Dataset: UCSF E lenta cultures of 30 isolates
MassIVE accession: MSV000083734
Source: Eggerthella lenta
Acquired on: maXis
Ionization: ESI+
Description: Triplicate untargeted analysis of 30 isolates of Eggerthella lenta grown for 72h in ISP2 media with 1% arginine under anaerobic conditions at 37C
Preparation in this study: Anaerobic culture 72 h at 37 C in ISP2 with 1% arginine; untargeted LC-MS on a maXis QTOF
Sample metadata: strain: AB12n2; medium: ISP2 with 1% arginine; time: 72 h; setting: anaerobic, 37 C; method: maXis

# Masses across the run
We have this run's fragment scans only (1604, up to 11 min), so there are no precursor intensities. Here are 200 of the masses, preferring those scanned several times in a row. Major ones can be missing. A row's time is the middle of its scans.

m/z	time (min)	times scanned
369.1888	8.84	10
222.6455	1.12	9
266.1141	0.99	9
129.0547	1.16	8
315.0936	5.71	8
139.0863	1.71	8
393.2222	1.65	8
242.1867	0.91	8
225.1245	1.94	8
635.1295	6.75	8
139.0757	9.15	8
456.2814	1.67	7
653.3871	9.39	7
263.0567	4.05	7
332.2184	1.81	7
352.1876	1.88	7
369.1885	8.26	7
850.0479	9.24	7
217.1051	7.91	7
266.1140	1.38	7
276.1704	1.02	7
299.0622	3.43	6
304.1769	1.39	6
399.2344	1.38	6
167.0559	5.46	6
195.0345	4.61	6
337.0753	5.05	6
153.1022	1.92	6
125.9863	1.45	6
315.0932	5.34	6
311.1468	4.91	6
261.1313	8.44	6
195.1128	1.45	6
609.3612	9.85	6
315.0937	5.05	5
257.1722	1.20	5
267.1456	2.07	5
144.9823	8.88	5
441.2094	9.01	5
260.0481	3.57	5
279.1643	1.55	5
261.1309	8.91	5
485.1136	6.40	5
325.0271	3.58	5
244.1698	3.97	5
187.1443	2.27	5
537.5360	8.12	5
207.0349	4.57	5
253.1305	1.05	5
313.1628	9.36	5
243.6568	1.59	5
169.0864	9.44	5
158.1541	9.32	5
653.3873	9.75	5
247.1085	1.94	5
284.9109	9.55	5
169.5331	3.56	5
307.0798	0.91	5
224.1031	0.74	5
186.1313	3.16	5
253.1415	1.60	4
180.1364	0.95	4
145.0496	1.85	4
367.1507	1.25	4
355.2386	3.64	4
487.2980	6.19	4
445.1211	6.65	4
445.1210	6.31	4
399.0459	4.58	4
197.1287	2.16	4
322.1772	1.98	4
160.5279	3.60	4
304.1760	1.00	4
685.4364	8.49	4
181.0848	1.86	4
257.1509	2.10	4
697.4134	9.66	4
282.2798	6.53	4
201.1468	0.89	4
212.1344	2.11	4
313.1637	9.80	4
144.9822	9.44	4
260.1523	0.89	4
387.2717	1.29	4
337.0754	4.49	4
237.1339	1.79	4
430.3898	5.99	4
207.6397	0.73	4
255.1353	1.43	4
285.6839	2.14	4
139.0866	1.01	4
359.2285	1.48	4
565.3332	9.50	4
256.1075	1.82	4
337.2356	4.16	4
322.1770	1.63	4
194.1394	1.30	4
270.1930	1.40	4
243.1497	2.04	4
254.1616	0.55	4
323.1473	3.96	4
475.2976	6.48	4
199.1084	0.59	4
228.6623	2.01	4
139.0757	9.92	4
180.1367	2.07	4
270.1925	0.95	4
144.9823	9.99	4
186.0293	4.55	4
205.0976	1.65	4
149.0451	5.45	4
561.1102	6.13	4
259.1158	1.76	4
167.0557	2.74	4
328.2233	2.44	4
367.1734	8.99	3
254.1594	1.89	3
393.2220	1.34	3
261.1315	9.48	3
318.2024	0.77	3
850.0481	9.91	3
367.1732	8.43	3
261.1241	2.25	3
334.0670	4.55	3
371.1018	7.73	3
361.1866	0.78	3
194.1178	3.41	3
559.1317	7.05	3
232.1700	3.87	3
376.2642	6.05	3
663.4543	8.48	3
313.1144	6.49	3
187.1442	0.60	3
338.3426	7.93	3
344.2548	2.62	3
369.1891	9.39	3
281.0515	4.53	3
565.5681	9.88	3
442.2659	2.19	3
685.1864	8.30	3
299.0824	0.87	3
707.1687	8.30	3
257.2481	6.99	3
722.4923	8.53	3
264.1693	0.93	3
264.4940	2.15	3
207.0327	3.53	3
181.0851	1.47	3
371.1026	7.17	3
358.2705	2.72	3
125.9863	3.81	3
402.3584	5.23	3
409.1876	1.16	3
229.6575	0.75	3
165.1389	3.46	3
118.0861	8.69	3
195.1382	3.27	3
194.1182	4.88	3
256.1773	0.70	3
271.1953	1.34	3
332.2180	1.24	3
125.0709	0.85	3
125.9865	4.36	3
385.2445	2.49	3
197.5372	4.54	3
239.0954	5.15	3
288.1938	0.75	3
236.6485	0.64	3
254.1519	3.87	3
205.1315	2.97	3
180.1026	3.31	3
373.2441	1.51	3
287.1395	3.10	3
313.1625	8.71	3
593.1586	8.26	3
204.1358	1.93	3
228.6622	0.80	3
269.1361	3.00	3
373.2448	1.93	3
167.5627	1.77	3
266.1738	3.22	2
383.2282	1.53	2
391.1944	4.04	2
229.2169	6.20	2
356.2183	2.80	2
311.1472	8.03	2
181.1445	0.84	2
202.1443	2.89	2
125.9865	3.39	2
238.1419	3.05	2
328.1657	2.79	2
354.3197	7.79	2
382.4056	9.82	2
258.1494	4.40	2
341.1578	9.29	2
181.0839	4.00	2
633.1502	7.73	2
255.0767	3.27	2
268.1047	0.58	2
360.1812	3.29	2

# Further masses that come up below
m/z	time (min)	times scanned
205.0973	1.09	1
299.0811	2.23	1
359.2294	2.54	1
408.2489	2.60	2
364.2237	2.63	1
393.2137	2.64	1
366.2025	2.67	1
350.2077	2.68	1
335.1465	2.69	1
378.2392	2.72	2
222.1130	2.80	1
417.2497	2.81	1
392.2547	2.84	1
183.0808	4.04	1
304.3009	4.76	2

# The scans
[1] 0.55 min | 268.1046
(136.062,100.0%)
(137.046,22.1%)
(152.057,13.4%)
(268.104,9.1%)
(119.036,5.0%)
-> [M+H]+ of C10H13N5O4, probably Adenosine, Nc1ncnc2c1ncn2C1OC(CO)C(O)C1O. Class: Purine nucleosides.
Ranked candidates for C10H13N5O4 [M+H]+:
- Adenosine, Nc1ncnc2c1ncn2C1OC(CO)C(O)C1O, p=0.78
- not listed, p=0.22
Assigned peaks:
- 268.104: C10H14N5O4+ (precursor)
- 152.057: C5H6N5O+ loss of C5H8O3
- 137.046: C5H5N4O+ loss of C5H9NO3
- 136.062: C5H6N5+ protonated adenine
- 119.036: C5H3N4+ loss of C5H11NO4

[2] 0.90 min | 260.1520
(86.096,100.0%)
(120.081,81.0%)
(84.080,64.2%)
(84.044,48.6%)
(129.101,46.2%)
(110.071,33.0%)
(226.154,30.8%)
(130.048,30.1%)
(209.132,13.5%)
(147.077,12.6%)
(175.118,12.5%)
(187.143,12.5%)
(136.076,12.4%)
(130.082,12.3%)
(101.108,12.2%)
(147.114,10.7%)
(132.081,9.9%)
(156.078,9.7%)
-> [M+H]+ of C13H17N5O; a weak lead is 1,N6-Hydroxy-epoxyoctenal-adenine, CCCCCC(O)c1cnc2c3[nH]cnc3ncn12 or something close to it. The call may need more than this one scan.
Ranked candidates for C13H17N5O [M+H]+:
- 1,N6-Hydroxy-epoxyoctenal-adenine, CCCCCC(O)c1cnc2c3[nH]cnc3ncn12, p=0.38
- not listed, p=0.62
Assigned peaks:
- 136.076: C8H10NO+ loss of C5H8N4
- 132.081: C9H10N+ loss of C4H8N4O
- 120.081: C8H10N+ loss of C5H8N4O
- 110.071: C5H8N3+ loss of C8H10N2O
- 101.108: C5H13N2+ loss of C8H5N3O
- 86.096: C5H12N+ loss of C8H6N4O
- 84.080: C5H10N+ loss of C8H8N4O

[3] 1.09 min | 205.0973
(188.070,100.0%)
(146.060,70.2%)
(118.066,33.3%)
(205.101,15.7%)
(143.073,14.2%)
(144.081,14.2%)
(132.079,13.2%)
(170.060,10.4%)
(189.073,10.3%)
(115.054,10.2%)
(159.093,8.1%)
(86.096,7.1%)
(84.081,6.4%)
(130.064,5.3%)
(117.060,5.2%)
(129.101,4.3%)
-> Level 2: Tryptophan | C11H12N2O2 | [M+H]+ | NC(Cc1c[nH]c2ccccc12)C(=O)O Isomers are not excluded. Compound class: Organoheterocyclic compounds / Indoles and derivatives.
Assigned peaks:
- 188.070: C11H10NO2+ loss of NH3
- 170.060: C11H8NO+ loss of H2O + NH3
- 146.060: C9H8NO+ loss of C2H5NO
- 144.081: C10H10N+ loss of CH3NO2
- 143.073: C10H9N+•
- 118.066: C8H8N+ from *c1c[nH]c2ccccc12
- 115.054: C9H7+ loss of C2H6N2O2

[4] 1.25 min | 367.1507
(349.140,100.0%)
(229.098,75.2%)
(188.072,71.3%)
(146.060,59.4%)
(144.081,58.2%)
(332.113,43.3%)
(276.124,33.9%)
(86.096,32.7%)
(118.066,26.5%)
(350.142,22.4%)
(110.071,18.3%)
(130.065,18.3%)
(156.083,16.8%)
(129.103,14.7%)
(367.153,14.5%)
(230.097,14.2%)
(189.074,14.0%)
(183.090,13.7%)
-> Likely 1-beta-D-Glucopyranosyl-L-tryptophan, NC(Cc1cn(C2OC(CO)C(O)C(O)C2O)c2ccccc12)C(=O)O or a close isomer (C17H22N2O7, [M+H]+).
Assigned peaks:
- 367.153: C17H23N2O7+ (precursor)
- 349.140: C17H21N2O6+ loss of H2O
- 332.113: C17H18NO6+ loss of H2O + NH3
- 276.124: C15H18NO4+ loss of C2H5NO3
- 229.098: C13H13N2O2+ loss of C4H10O5
- 188.072: C11H10NO2+ loss of C6H13NO5
- 183.090: C9H13NO3+•
- 146.060: C9H8NO+
- 144.081: C10H10N+
- 130.065: C9H8N+
- 129.103: C6H13N2O+
- 118.066: C8H8N+
- 86.096: C5H12N+

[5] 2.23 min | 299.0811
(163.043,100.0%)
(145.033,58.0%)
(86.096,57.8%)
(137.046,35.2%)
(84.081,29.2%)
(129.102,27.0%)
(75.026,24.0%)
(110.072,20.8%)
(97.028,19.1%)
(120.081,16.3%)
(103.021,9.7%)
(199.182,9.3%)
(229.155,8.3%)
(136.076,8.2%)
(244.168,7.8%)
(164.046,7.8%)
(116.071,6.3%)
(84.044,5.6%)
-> [M+H]+ of C11H14N4O4S, probably 5'-Methylthioinosine, CSCC1OC(n2cnc3c(=O)[nH]cnc32)C(O)C1O.
Ranked candidates for C11H14N4O4S [M+H]+:
- 5'-Methylthioinosine, CSCC1OC(n2cnc3c(=O)[nH]cnc32)C(O)C1O, p=0.75
- not listed, p=0.25
Assigned peaks:
- 163.043: C6H11O3S+ from *C1OC(CSC)C(O)C1O
- 145.033: C6H9O2S+ loss of C5H6N4O2
- 137.046: C5H5N4O+ from *n1cnc2c(=O)[nH]cnc21
- 136.076: C8H10NO+ loss of C3H5N3O3S
- 120.081: C8H10N+ loss of C3H5N3O4S
- 116.071: C5H10NO2+ loss of C6H5N3O2S
- 110.072: C5H8N3+ loss of C6H7NO4S
- 103.021: C4H7OS+ loss of C7H8N4O3
- 97.028: C5H5O2+
- 86.096: C5H12N+
- 84.081: C5H10N+
- 84.044: C4H6NO+
- 75.026: C3H7S+

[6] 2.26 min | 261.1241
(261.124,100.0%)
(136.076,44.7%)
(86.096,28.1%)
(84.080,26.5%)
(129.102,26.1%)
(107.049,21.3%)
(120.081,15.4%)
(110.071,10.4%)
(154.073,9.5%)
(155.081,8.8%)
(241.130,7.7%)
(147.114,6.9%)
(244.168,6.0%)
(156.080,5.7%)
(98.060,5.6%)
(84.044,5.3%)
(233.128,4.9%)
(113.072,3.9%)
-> [M+H]+ of C14H16N2O3; a weak lead is cyclo(tyrosyl-prolyl), O=C1NC(Cc2ccc(O)cc2)C(=O)N2CCCC12 or something close to it. Class: Carboxylic acids and derivatives.
Assigned peaks:
- 261.124: C14H17N2O3+ (precursor)
- 233.128: C13H17N2O2+ loss of CO
- 155.081: C7H11N2O2+ loss of C7H6O
- 136.076: C8H10NO+ loss of C6H7NO2
- 129.102: C6H13N2O+ loss of C8H4O2
- 120.081: C8H10N+ loss of C6H7NO3
- 113.072: C5H9N2O+ loss of C9H8O2
- 107.049: C7H7O+ loss of C7H10N2O2
- 98.060: C5H8NO+ loss of C9H9NO2
- 86.096: C5H12N+ loss of C9H5NO3
- 84.080: C5H10N+ loss of C9H7NO3
- 84.044: C4H6NO+ loss of C10H11NO2

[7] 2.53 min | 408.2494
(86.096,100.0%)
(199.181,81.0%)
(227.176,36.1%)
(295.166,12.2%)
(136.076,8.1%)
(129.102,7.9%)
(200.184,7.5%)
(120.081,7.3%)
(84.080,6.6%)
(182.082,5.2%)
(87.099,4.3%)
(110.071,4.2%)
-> Likely Leu-Leu-Tyr, CC(C)CC(N)C(=O)NC(CC(C)C)C(=O)NC(Cc1ccc(O)cc1)C(=O)O or a close isomer (C21H33N3O5, [M+H]+). Class: Polypeptides.
Ranked candidates for C21H33N3O5 [M+H]+:
- Leu-Leu-Tyr, CC(C)CC(N)C(=O)NC(CC(C)C)C(=O)NC(Cc1ccc(O)cc1)C(=O)O, p=0.07
- Leu-Ile-Tyr, CCC(C)C(NC(=O)C(N)CC(C)C)C(=O)NC(Cc1ccc(O)cc1)C(=O)O, p=0.05
- Ile-Leu-Tyr, CCC(C)C(N)C(=O)NC(CC(C)C)C(=O)NC(Cc1ccc(O)cc1)C(=O)O, p=0.03
- not listed, p=0.85
Assigned peaks:
- 295.166: C15H23N2O4+ loss of C6H11NO
- 227.176: C12H23N2O2+ loss of C9H11NO3
- 199.181: C11H23N2O+
- 182.082: C9H12NO3+
- 136.076: C8H10NO+
- 129.102: C6H13N2O+
- 120.081: C8H10N+
- 110.071: C5H8N3+
- 86.096: C5H12N+
- 84.080: C5H10N+

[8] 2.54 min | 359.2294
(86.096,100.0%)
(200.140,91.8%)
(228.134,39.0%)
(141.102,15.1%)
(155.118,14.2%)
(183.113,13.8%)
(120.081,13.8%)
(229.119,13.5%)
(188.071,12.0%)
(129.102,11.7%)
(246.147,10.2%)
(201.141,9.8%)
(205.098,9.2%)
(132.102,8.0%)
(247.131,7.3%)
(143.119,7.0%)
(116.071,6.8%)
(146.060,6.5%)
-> [M+H]+ of C16H30N4O5; a weak lead is Leu-Asn-Ile, CCC(C)C(NC(=O)C(CC(N)=O)NC(=O)C(N)CC(C)C)C(=O)O or something close to it.
Assigned peaks:
- 229.119: C10H17N2O4+ loss of C6H14N2O
- 228.134: C10H18N3O3+ loss of C6H13NO2
- 200.140: C9H18N3O2+ loss of C7H13NO3
- 188.071: C11H10NO2+
- 183.113: C9H15N2O2+ loss of C7H16N2O3
- 155.118: C8H15N2O+
- 146.060: C9H8NO+
- 143.119: C7H15N2O+
- 141.102: C7H13N2O+
- 132.102: C6H14NO2+
- 129.102: C6H13N2O+
- 120.081: C8H10N+
- 116.071: C5H10NO2+
- 86.096: C5H12N+

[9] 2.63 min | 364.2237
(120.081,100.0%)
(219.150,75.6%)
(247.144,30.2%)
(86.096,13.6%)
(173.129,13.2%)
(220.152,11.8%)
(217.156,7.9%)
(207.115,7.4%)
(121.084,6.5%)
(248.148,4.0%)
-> [M+H]+ of C19H29N3O4; a weak lead is Val-Phe-Val, CC(C)C(N)C(=O)NC(Cc1ccccc1)C(=O)NC(C(=O)O)C(C)C or something close to it. Class: Polypeptides.
Assigned peaks:
- 247.144: C14H19N2O2+ loss of C5H11NO2
- 219.150: C13H19N2O+ loss of C6H11NO3
- 217.156: C10H21N2O3+ loss of C9H9NO
- 173.129: C8H17N2O2+ loss of C11H13NO2
- 120.081: C8H10N+
- 86.096: C5H12N+

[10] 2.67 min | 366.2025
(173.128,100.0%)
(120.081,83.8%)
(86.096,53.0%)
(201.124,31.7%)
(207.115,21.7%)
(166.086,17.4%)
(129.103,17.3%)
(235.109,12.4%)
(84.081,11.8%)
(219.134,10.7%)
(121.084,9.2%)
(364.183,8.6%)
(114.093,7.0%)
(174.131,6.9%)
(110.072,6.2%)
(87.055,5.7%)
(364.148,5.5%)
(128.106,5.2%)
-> [M+H]+ of C18H27N3O5; a weak lead is Leu-Ser-Phe, CC(C)CC(N)C(=O)NC(CO)C(=O)NC(Cc1ccccc1)C(=O)O or something close to it. Class: Polypeptides.
Assigned peaks:
- 235.109: C12H15N2O3+ loss of C6H13NO2
- 219.134: C9H19N2O4+ loss of C9H9NO
- 201.124: C9H17N2O3+ loss of C9H11NO2
- 173.128: C8H17N2O2+ loss of C10H11NO3
- 166.086: C9H12NO2+
- 129.103: C6H13N2O+
- 120.081: C8H10N+
- 110.072: C5H8N3+
- 87.055: C3H7N2O+
- 86.096: C5H12N+
- 84.081: C5H10N+

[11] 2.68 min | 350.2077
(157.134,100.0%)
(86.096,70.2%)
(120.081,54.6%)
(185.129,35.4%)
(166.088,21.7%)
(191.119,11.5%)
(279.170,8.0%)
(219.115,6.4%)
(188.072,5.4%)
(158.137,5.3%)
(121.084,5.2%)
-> [M+H]+ of C18H27N3O4; a weak lead is Ala-Leu-Phe, CC(C)CC(NC(=O)C(C)N)C(=O)NC(Cc1ccccc1)C(=O)O or something close to it. Class: Polypeptides.
Ranked candidates for C18H27N3O4 [M+H]+:
- Ala-Leu-Phe, CC(C)CC(NC(=O)C(C)N)C(=O)NC(Cc1ccccc1)C(=O)O, p=0.40
- Ala-Ile-Phe, CCC(C)C(NC(=O)C(C)N)C(=O)NC(Cc1ccccc1)C(=O)O, p=0.04
- Ala-Phe-Leu, CC(C)CC(NC(=O)C(Cc1ccccc1)NC(=O)C(C)N)C(=O)O, p=0.03
- not listed, p=0.53
Assigned peaks:
- 279.170: C15H23N2O3+ loss of C3H5NO
- 191.119: C11H15N2O+ loss of C7H13NO3
- 188.072: C11H10NO2+ loss of C7H18N2O2
- 185.129: C9H17N2O2+ loss of C9H11NO2
- 166.088: C9H12NO2+ loss of C9H16N2O2
- 157.134: C8H17N2O+ loss of C10H11NO3
- 120.081: C8H10N+
- 86.096: C5H12N+

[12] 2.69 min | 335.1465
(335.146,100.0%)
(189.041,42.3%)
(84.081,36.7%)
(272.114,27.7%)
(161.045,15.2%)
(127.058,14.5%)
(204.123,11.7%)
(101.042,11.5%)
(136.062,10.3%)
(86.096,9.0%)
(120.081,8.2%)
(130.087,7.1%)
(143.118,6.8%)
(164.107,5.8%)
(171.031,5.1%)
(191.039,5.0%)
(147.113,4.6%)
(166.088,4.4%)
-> [M+H]+ of C14H26N2O3S2; best candidate, uncertain: Lipoyllysine, NC(CCCCNC(=O)CCCCC1CCSS1)C(=O)O. Class: Dithiolanes.
Ranked candidates for C14H26N2O3S2 [M+H]+:
- Lipoyllysine, NC(CCCCNC(=O)CCCCC1CCSS1)C(=O)O, p=0.57
- not listed, p=0.43
Assigned peaks:
- 335.146: C14H27N2O3S2+ (precursor)
- 272.114: C13H22NOS2+ loss of CH5NO2
- 189.041: C8H13OS2+ loss of C6H14N2O2
- 171.031: C8H11S2+ loss of C6H16N2O3
- 164.107: C10H14NO+
- 161.045: C7H13S2+ loss of C7H14N2O3
- 147.113: C6H15N2O2+ loss of C8H12OS2
- 143.118: C7H15N2O+ loss of C7H12O2S2
- 130.087: C6H12NO2+
- 127.058: C7H11S+
- 120.081: C8H10N+
- 101.042: C5H9S+
- 86.096: C5H12N+
- 84.081: C5H10N+

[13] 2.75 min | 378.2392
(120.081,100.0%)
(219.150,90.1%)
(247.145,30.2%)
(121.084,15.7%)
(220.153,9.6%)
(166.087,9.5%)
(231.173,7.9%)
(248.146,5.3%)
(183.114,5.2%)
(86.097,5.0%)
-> [M+H]+ of C20H31N3O4; a weak lead is Phe-Leu-Val, CC(C)CC(NC(=O)C(N)Cc1ccccc1)C(=O)NC(C(=O)O)C(C)C or something close to it.
Assigned peaks:
- 247.145: C14H19N2O2+ loss of C6H13NO2
- 219.150: C13H19N2O+ loss of C7H13NO3
- 183.114: C9H15N2O2+ loss of C11H17NO2
- 166.087: C9H12NO2+
- 120.081: C8H10N+
- 86.097: C5H12N+

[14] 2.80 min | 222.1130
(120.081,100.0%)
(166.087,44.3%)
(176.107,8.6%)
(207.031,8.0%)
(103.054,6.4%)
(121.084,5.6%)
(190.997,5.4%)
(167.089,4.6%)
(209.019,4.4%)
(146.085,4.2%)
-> [M+H]+ of C12H15NO3; best candidate, uncertain: 3-phenyl-2-(propanoylamino)propanoic acid, CCC(=O)NC(Cc1ccccc1)C(=O)O. Class: Carboxylic acids and derivatives.
Ranked candidates for C12H15NO3 [M+H]+:
- 3-phenyl-2-(propanoylamino)propanoic acid, CCC(=O)NC(Cc1ccccc1)C(=O)O, p=0.70
- not listed, p=0.30
Assigned peaks:
- 176.107: C11H14NO+ loss of CH2O2
- 166.087: C9H12NO2+ loss of C3H4O
- 120.081: C8H10N+ loss of C4H6O3
- 103.054: C8H7+ loss of C4H9NO3

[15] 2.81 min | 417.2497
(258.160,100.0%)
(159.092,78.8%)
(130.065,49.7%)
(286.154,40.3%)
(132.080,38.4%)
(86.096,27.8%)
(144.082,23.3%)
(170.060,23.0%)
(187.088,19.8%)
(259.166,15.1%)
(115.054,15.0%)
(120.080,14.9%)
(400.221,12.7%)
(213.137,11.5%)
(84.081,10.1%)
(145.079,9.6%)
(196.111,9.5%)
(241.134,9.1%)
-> [M+H]+ of C22H32N4O4; a weak lead is CCC(C)C(NC(=O)C(NC(=O)C(N)Cc1c[nH]c2ccccc12)C(C)C)C(=O)O or something close to it.
Ranked candidates for C22H32N4O4 [M+H]+:
- CCC(C)C(NC(=O)C(NC(=O)C(N)Cc1c[nH]c2ccccc12)C(C)C)C(=O)O, p=0.37
- CC(C)CC(NC(=O)C(NC(=O)C(N)Cc1c[nH]c2ccccc12)C(C)C)C(=O)O, p=0.17
- not listed, p=0.46
Assigned peaks:
- 400.221: C22H30N3O4+ loss of NH3
- 286.154: C16H20N3O2+ loss of C6H13NO2
- 258.160: C15H20N3O+ loss of C7H13NO3
- 241.134: C15H17N2O+ loss of C7H16N2O3
- 170.060: C11H8NO+
- 159.092: C10H11N2+
- 132.080: C9H10N+
- 130.065: C9H8N+
- 115.054: C9H7+
- 86.096: C5H12N+
- 84.081: C5H10N+

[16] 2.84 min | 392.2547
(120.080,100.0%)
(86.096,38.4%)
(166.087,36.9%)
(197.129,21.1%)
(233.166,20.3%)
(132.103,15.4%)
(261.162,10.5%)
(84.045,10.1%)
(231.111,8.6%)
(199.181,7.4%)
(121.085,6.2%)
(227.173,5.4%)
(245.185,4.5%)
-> [M+H]+ of C21H33N3O4; a weak lead is Phe-Leu-Ile, CCC(C)C(NC(=O)C(CC(C)C)NC(=O)C(N)Cc1ccccc1)C(=O)O or something close to it.
Assigned peaks:
- 245.185: C12H25N2O3+ loss of C9H9NO
- 233.166: C14H21N2O+ loss of C7H13NO3
- 199.181: C11H23N2O+ loss of C10H11NO3
- 197.129: C10H17N2O2+ loss of C11H17NO2
- 166.087: C9H12NO2+
- 132.103: C6H14NO2+
- 120.080: C8H10N+
- 86.096: C5H12N+
- 84.045: C4H6NO+

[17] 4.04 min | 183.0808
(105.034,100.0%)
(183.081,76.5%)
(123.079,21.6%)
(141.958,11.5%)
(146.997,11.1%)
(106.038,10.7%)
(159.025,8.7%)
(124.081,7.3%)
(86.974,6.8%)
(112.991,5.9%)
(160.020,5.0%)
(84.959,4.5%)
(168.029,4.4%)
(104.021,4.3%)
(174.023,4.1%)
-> [M+H]+ of C13H10O; best candidate, uncertain: Benzophenone, O=C(c1ccccc1)c1ccccc1. Class: Benzene and substituted derivatives.
Ranked candidates for C13H10O [M+H]+:
- Benzophenone, O=C(c1ccccc1)c1ccccc1, p=0.57
- Atractylodin, CC=CC#CC#CC=Cc1ccco1, p=0.10
- Carlina oxide, C(#Cc1ccco1)Cc1ccccc1, p=0.03
- not listed, p=0.30
Assigned peaks:
- 183.081: C13H11O+ (precursor)
- 105.034: C7H5O+ loss of C6H6

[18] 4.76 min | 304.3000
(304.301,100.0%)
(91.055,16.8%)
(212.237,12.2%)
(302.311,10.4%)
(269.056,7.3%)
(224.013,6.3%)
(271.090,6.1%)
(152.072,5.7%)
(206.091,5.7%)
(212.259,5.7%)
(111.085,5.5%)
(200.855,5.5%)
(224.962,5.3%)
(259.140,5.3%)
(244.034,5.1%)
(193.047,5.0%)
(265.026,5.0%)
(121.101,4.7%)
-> [M]+ of C21H38N; a weak lead is Benzododecinium, CCCCCCCCCCCC[N+](C)(C)Cc1ccccc1 or something close to it.

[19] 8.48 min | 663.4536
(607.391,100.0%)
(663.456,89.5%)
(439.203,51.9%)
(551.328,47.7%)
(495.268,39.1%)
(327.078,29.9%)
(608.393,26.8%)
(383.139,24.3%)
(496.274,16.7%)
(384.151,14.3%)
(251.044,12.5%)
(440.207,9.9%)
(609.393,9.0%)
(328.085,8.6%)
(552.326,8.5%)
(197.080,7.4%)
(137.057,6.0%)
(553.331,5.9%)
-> C42H63O4P, [M+H]+: Tris(2,4-di-tert-butylphenyl)phosphate or an isomer (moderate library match). CC(C)(C)c1ccc(OP(=O)(Oc2ccc(C(C)(C)C)cc2C(C)(C)C)Oc2ccc(C(C)(C)C)cc2C(C)(C)C)c(C(C)(C)C)c1. Class: Organic acids and derivatives > Organic phosphoric acids and derivatives.
Assigned peaks:
- 663.456: C42H64O4P+ (precursor)
- 607.391: C38H56O4P+ loss of C4H8
- 551.328: C34H48O4P+ loss of C8H16
- 495.268: C30H40O4P+ loss of C12H24
- 439.203: C26H32O4P+
- 327.078: C18H16O4P+

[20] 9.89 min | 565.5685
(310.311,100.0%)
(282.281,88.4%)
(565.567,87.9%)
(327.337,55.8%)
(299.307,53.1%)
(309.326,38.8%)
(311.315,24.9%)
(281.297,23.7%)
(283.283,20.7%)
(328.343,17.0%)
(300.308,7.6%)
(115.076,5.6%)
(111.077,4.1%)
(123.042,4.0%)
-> Likely N-[2-(hexadecanoylamino)ethyl]octadecanamide, CCCCCCCCCCCCCCCCCC(=O)NCCNC(=O)CCCCCCCCCCCCCCC or a close isomer (C36H72N2O2, [M+H]+).
Assigned peaks:
- 565.567: C36H73N2O2+ (precursor)
- 327.337: C20H43N2O+
- 310.311: C20H40NO+
- 309.326: C20H41N2+
- 299.307: C18H39N2O+
- 282.281: C18H36NO+
- 281.297: C18H37N2+
- 115.076: C6H11O2+

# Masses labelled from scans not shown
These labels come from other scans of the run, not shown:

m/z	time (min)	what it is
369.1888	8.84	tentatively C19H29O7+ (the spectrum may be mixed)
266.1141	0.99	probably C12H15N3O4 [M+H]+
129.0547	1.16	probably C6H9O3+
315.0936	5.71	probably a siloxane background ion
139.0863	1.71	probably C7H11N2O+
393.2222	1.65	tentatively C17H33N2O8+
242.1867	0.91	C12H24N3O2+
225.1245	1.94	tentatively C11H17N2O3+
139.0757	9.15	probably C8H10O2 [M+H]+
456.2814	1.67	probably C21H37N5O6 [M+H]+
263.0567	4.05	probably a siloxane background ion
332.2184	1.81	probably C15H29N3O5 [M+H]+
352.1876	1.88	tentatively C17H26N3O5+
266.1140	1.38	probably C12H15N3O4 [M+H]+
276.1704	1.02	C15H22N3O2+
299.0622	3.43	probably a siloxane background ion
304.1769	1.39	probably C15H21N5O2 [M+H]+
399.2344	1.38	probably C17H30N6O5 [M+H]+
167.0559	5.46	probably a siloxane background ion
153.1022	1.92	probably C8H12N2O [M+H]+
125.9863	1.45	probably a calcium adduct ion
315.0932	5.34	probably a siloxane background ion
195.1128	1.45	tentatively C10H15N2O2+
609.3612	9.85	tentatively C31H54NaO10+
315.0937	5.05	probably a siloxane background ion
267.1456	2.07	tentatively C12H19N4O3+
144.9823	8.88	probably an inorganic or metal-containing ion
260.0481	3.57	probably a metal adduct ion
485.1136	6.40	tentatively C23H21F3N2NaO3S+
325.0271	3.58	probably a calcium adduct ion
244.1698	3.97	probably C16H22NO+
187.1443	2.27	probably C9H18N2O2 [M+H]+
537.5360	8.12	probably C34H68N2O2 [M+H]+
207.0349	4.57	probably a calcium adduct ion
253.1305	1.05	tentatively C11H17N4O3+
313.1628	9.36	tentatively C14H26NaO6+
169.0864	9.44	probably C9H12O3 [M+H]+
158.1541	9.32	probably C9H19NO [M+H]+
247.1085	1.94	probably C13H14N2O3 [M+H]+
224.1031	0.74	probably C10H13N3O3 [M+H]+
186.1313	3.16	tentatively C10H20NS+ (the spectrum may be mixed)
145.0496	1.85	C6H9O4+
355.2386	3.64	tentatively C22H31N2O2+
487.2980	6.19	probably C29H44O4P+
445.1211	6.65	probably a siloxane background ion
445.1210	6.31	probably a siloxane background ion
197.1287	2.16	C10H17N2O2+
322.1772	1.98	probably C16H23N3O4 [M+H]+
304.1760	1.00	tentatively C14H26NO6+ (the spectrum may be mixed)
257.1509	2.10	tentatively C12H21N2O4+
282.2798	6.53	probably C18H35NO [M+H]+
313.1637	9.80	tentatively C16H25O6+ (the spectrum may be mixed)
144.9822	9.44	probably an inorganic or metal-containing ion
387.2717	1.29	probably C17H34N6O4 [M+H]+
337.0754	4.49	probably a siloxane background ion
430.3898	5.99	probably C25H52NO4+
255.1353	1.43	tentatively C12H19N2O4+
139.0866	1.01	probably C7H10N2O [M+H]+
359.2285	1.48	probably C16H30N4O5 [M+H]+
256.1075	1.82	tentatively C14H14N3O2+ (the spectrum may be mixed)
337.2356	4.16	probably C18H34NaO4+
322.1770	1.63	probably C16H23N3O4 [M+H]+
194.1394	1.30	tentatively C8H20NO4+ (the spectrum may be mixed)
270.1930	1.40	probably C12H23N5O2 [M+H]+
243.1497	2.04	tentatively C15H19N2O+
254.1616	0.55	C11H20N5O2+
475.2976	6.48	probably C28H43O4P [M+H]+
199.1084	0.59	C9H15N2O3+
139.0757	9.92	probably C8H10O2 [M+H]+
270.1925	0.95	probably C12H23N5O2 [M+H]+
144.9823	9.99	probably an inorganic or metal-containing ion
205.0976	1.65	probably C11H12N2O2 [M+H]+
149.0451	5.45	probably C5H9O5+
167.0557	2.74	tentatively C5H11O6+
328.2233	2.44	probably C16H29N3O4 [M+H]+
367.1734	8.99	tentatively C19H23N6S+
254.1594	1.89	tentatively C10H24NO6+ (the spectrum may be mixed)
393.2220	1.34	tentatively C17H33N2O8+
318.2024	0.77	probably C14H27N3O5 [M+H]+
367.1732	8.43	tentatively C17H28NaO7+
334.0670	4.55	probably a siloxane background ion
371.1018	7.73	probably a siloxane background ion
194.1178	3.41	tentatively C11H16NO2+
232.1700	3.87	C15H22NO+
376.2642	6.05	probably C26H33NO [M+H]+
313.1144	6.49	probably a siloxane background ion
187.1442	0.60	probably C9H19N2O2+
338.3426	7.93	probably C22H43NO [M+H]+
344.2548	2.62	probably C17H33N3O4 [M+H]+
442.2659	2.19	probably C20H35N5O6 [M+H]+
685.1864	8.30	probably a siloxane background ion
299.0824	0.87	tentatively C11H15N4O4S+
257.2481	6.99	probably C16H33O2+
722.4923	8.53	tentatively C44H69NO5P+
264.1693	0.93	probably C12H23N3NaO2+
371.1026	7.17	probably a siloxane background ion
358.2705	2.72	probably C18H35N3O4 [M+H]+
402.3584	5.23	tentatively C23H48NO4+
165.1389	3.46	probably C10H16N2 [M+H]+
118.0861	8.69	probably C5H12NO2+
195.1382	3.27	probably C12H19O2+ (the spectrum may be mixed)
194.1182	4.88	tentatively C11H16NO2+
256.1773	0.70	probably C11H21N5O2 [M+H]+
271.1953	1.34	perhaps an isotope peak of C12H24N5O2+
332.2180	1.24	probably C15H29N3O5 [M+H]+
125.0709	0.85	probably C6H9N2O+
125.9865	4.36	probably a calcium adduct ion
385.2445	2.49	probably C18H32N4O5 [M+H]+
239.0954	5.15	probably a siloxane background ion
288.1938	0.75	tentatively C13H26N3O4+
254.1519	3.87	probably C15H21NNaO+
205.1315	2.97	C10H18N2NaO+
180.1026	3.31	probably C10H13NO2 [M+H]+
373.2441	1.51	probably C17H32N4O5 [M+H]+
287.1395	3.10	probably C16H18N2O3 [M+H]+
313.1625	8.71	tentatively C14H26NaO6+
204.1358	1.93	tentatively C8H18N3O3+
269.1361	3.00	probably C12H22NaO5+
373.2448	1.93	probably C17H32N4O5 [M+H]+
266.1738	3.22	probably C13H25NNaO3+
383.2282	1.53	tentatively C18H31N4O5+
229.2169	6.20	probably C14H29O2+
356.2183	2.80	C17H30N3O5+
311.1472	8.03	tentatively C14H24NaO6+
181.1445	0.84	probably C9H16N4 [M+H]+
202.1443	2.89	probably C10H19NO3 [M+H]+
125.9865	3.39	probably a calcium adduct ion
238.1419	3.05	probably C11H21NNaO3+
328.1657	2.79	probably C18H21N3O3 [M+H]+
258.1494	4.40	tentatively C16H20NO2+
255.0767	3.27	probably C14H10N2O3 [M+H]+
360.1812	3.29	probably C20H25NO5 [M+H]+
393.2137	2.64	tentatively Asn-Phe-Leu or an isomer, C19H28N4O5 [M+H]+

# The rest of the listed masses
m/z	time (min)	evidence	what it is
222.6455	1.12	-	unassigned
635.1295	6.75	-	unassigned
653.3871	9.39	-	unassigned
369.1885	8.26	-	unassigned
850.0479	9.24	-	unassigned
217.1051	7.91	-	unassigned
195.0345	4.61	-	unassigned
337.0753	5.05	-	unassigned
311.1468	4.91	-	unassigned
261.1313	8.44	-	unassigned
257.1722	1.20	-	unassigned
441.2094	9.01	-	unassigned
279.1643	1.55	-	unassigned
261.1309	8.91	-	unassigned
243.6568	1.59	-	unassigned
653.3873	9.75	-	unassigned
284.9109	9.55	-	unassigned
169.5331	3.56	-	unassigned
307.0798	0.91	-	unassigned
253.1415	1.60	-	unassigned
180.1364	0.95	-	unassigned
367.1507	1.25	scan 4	likely 1-beta-D-Glucopyranosyl-L-tryptophan or an isomer, C17H22N2O7 [M+H]+
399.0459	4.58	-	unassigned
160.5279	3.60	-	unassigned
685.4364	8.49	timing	probably [M+Na]+ of the molecule that gives 663.4543 (tentatively Tris(2,4-di-tert-butylphenyl)phosphate or an isomer), usually a lab contaminant
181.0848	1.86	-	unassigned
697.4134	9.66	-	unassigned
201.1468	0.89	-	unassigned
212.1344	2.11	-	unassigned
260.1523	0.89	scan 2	tentatively 1,N6-Hydroxy-epoxyoctenal-adenine or an isomer, C13H17N5O [M+H]+
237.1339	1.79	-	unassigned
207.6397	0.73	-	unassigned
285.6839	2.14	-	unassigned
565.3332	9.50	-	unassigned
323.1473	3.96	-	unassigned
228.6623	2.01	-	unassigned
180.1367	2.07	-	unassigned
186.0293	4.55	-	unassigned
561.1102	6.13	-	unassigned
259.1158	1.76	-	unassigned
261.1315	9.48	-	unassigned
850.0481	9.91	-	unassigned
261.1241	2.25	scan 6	tentatively cyclo(tyrosyl-prolyl) or an isomer, C14H16N2O3 [M+H]+
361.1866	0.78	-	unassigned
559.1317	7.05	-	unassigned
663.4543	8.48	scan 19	tentatively Tris(2,4-di-tert-butylphenyl)phosphate or an isomer, C42H63O4P [M+H]+, usually a lab contaminant
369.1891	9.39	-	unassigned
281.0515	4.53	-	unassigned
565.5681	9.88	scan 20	likely N-[2-(hexadecanoylamino)ethyl]octadecanamide or an isomer, C36H72N2O2 [M+H]+, usually a lab contaminant
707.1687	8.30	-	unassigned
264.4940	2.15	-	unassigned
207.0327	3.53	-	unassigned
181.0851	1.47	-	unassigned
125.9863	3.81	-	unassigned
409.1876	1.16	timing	probably [2M+H]+ of the molecule that gives 205.0973 (putatively Tryptophan)
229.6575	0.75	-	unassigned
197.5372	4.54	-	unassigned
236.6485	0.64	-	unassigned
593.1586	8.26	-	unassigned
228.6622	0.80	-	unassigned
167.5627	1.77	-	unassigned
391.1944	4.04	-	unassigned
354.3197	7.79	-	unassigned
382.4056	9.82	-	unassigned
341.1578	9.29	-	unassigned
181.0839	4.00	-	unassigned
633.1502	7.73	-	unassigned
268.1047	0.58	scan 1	likely Adenosine, C10H13N5O4 [M+H]+
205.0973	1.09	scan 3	putatively Tryptophan, C11H12N2O2 [M+H]+
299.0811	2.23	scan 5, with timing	likely 5'-Methylthioinosine, C11H14N4O4S [M+H]+, though it may just be [M+K]+ of the molecule that gives 261.1241 (tentatively cyclo(tyrosyl-prolyl) or an isomer)
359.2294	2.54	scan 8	tentatively Leu-Asn-Ile or an isomer, C16H30N4O5 [M+H]+
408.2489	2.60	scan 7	likely Leu-Leu-Tyr or an isomer, C21H33N3O5 [M+H]+
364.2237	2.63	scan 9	tentatively Val-Phe-Val or an isomer, C19H29N3O4 [M+H]+
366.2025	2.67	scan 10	tentatively Leu-Ser-Phe or an isomer, C18H27N3O5 [M+H]+
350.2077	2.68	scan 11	tentatively Ala-Leu-Phe or an isomer, C18H27N3O4 [M+H]+
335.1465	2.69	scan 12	tentatively Lipoyllysine, C14H26N2O3S2 [M+H]+
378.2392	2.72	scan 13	tentatively Phe-Leu-Val or an isomer, C20H31N3O4 [M+H]+
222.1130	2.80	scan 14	tentatively 3-phenyl-2-(propanoylamino)propanoic acid, C12H15NO3 [M+H]+
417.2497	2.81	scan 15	tentatively CCC(C)C(NC(=O)C(NC(=O)C(N)Cc1c[nH]c2ccccc12)C(C)C)C(=O)O or an isomer, C22H32N4O4 [M+H]+
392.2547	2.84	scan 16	tentatively Phe-Leu-Ile or an isomer, C21H33N3O4 [M+H]+
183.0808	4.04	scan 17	tentatively Benzophenone, C13H10O [M+H]+, usually a lab contaminant
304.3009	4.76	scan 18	tentatively Benzododecinium or an isomer, C21H38N [M]+, usually a lab contaminant

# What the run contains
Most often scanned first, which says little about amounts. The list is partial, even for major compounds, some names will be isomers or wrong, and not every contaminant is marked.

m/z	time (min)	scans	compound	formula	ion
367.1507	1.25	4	likely 1-beta-D-Glucopyranosyl-L-tryptophan or an isomer	C17H22N2O7	[M+H]+
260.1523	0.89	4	tentatively 1,N6-Hydroxy-epoxyoctenal-adenine or an isomer	C13H17N5O	[M+H]+
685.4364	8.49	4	tentatively Tris(2,4-di-tert-butylphenyl)phosphate or an isomer, usually a lab contaminant	C42H63O4P	probably [M+Na]+
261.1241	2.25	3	tentatively cyclo(tyrosyl-prolyl) or an isomer	C14H16N2O3	[M+H]+
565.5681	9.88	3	likely N-[2-(hexadecanoylamino)ethyl]octadecanamide or an isomer, usually a lab contaminant	C36H72N2O2	[M+H]+
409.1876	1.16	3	putatively Tryptophan	C11H12N2O2	probably [2M+H]+
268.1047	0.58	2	likely Adenosine	C10H13N5O4	[M+H]+
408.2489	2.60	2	likely Leu-Leu-Tyr or an isomer	C21H33N3O5	[M+H]+
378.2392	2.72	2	tentatively Phe-Leu-Val or an isomer	C20H31N3O4	[M+H]+
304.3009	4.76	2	tentatively Benzododecinium or an isomer, usually a lab contaminant	C21H38N	[M]+
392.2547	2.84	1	tentatively Phe-Leu-Ile or an isomer	C21H33N3O4	[M+H]+
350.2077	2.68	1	tentatively Ala-Leu-Phe or an isomer	C18H27N3O4	[M+H]+
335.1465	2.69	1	tentatively Lipoyllysine	C14H26N2O3S2	[M+H]+
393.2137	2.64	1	tentatively Asn-Phe-Leu or an isomer	C19H28N4O5	[M+H]+
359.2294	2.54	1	tentatively Leu-Asn-Ile or an isomer	C16H30N4O5	[M+H]+
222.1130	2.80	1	tentatively 3-phenyl-2-(propanoylamino)propanoic acid	C12H15NO3	[M+H]+
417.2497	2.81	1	tentatively CCC(C)C(NC(=O)C(NC(=O)C(N)Cc1c[nH]c2ccccc12)C(C)C)C(=O)O or an isomer	C22H32N4O4	[M+H]+
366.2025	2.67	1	tentatively Leu-Ser-Phe or an isomer	C18H27N3O5	[M+H]+
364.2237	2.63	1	tentatively Val-Phe-Val or an isomer	C19H29N3O4	[M+H]+
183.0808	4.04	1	tentatively Benzophenone, usually a lab contaminant	C13H10O	[M+H]+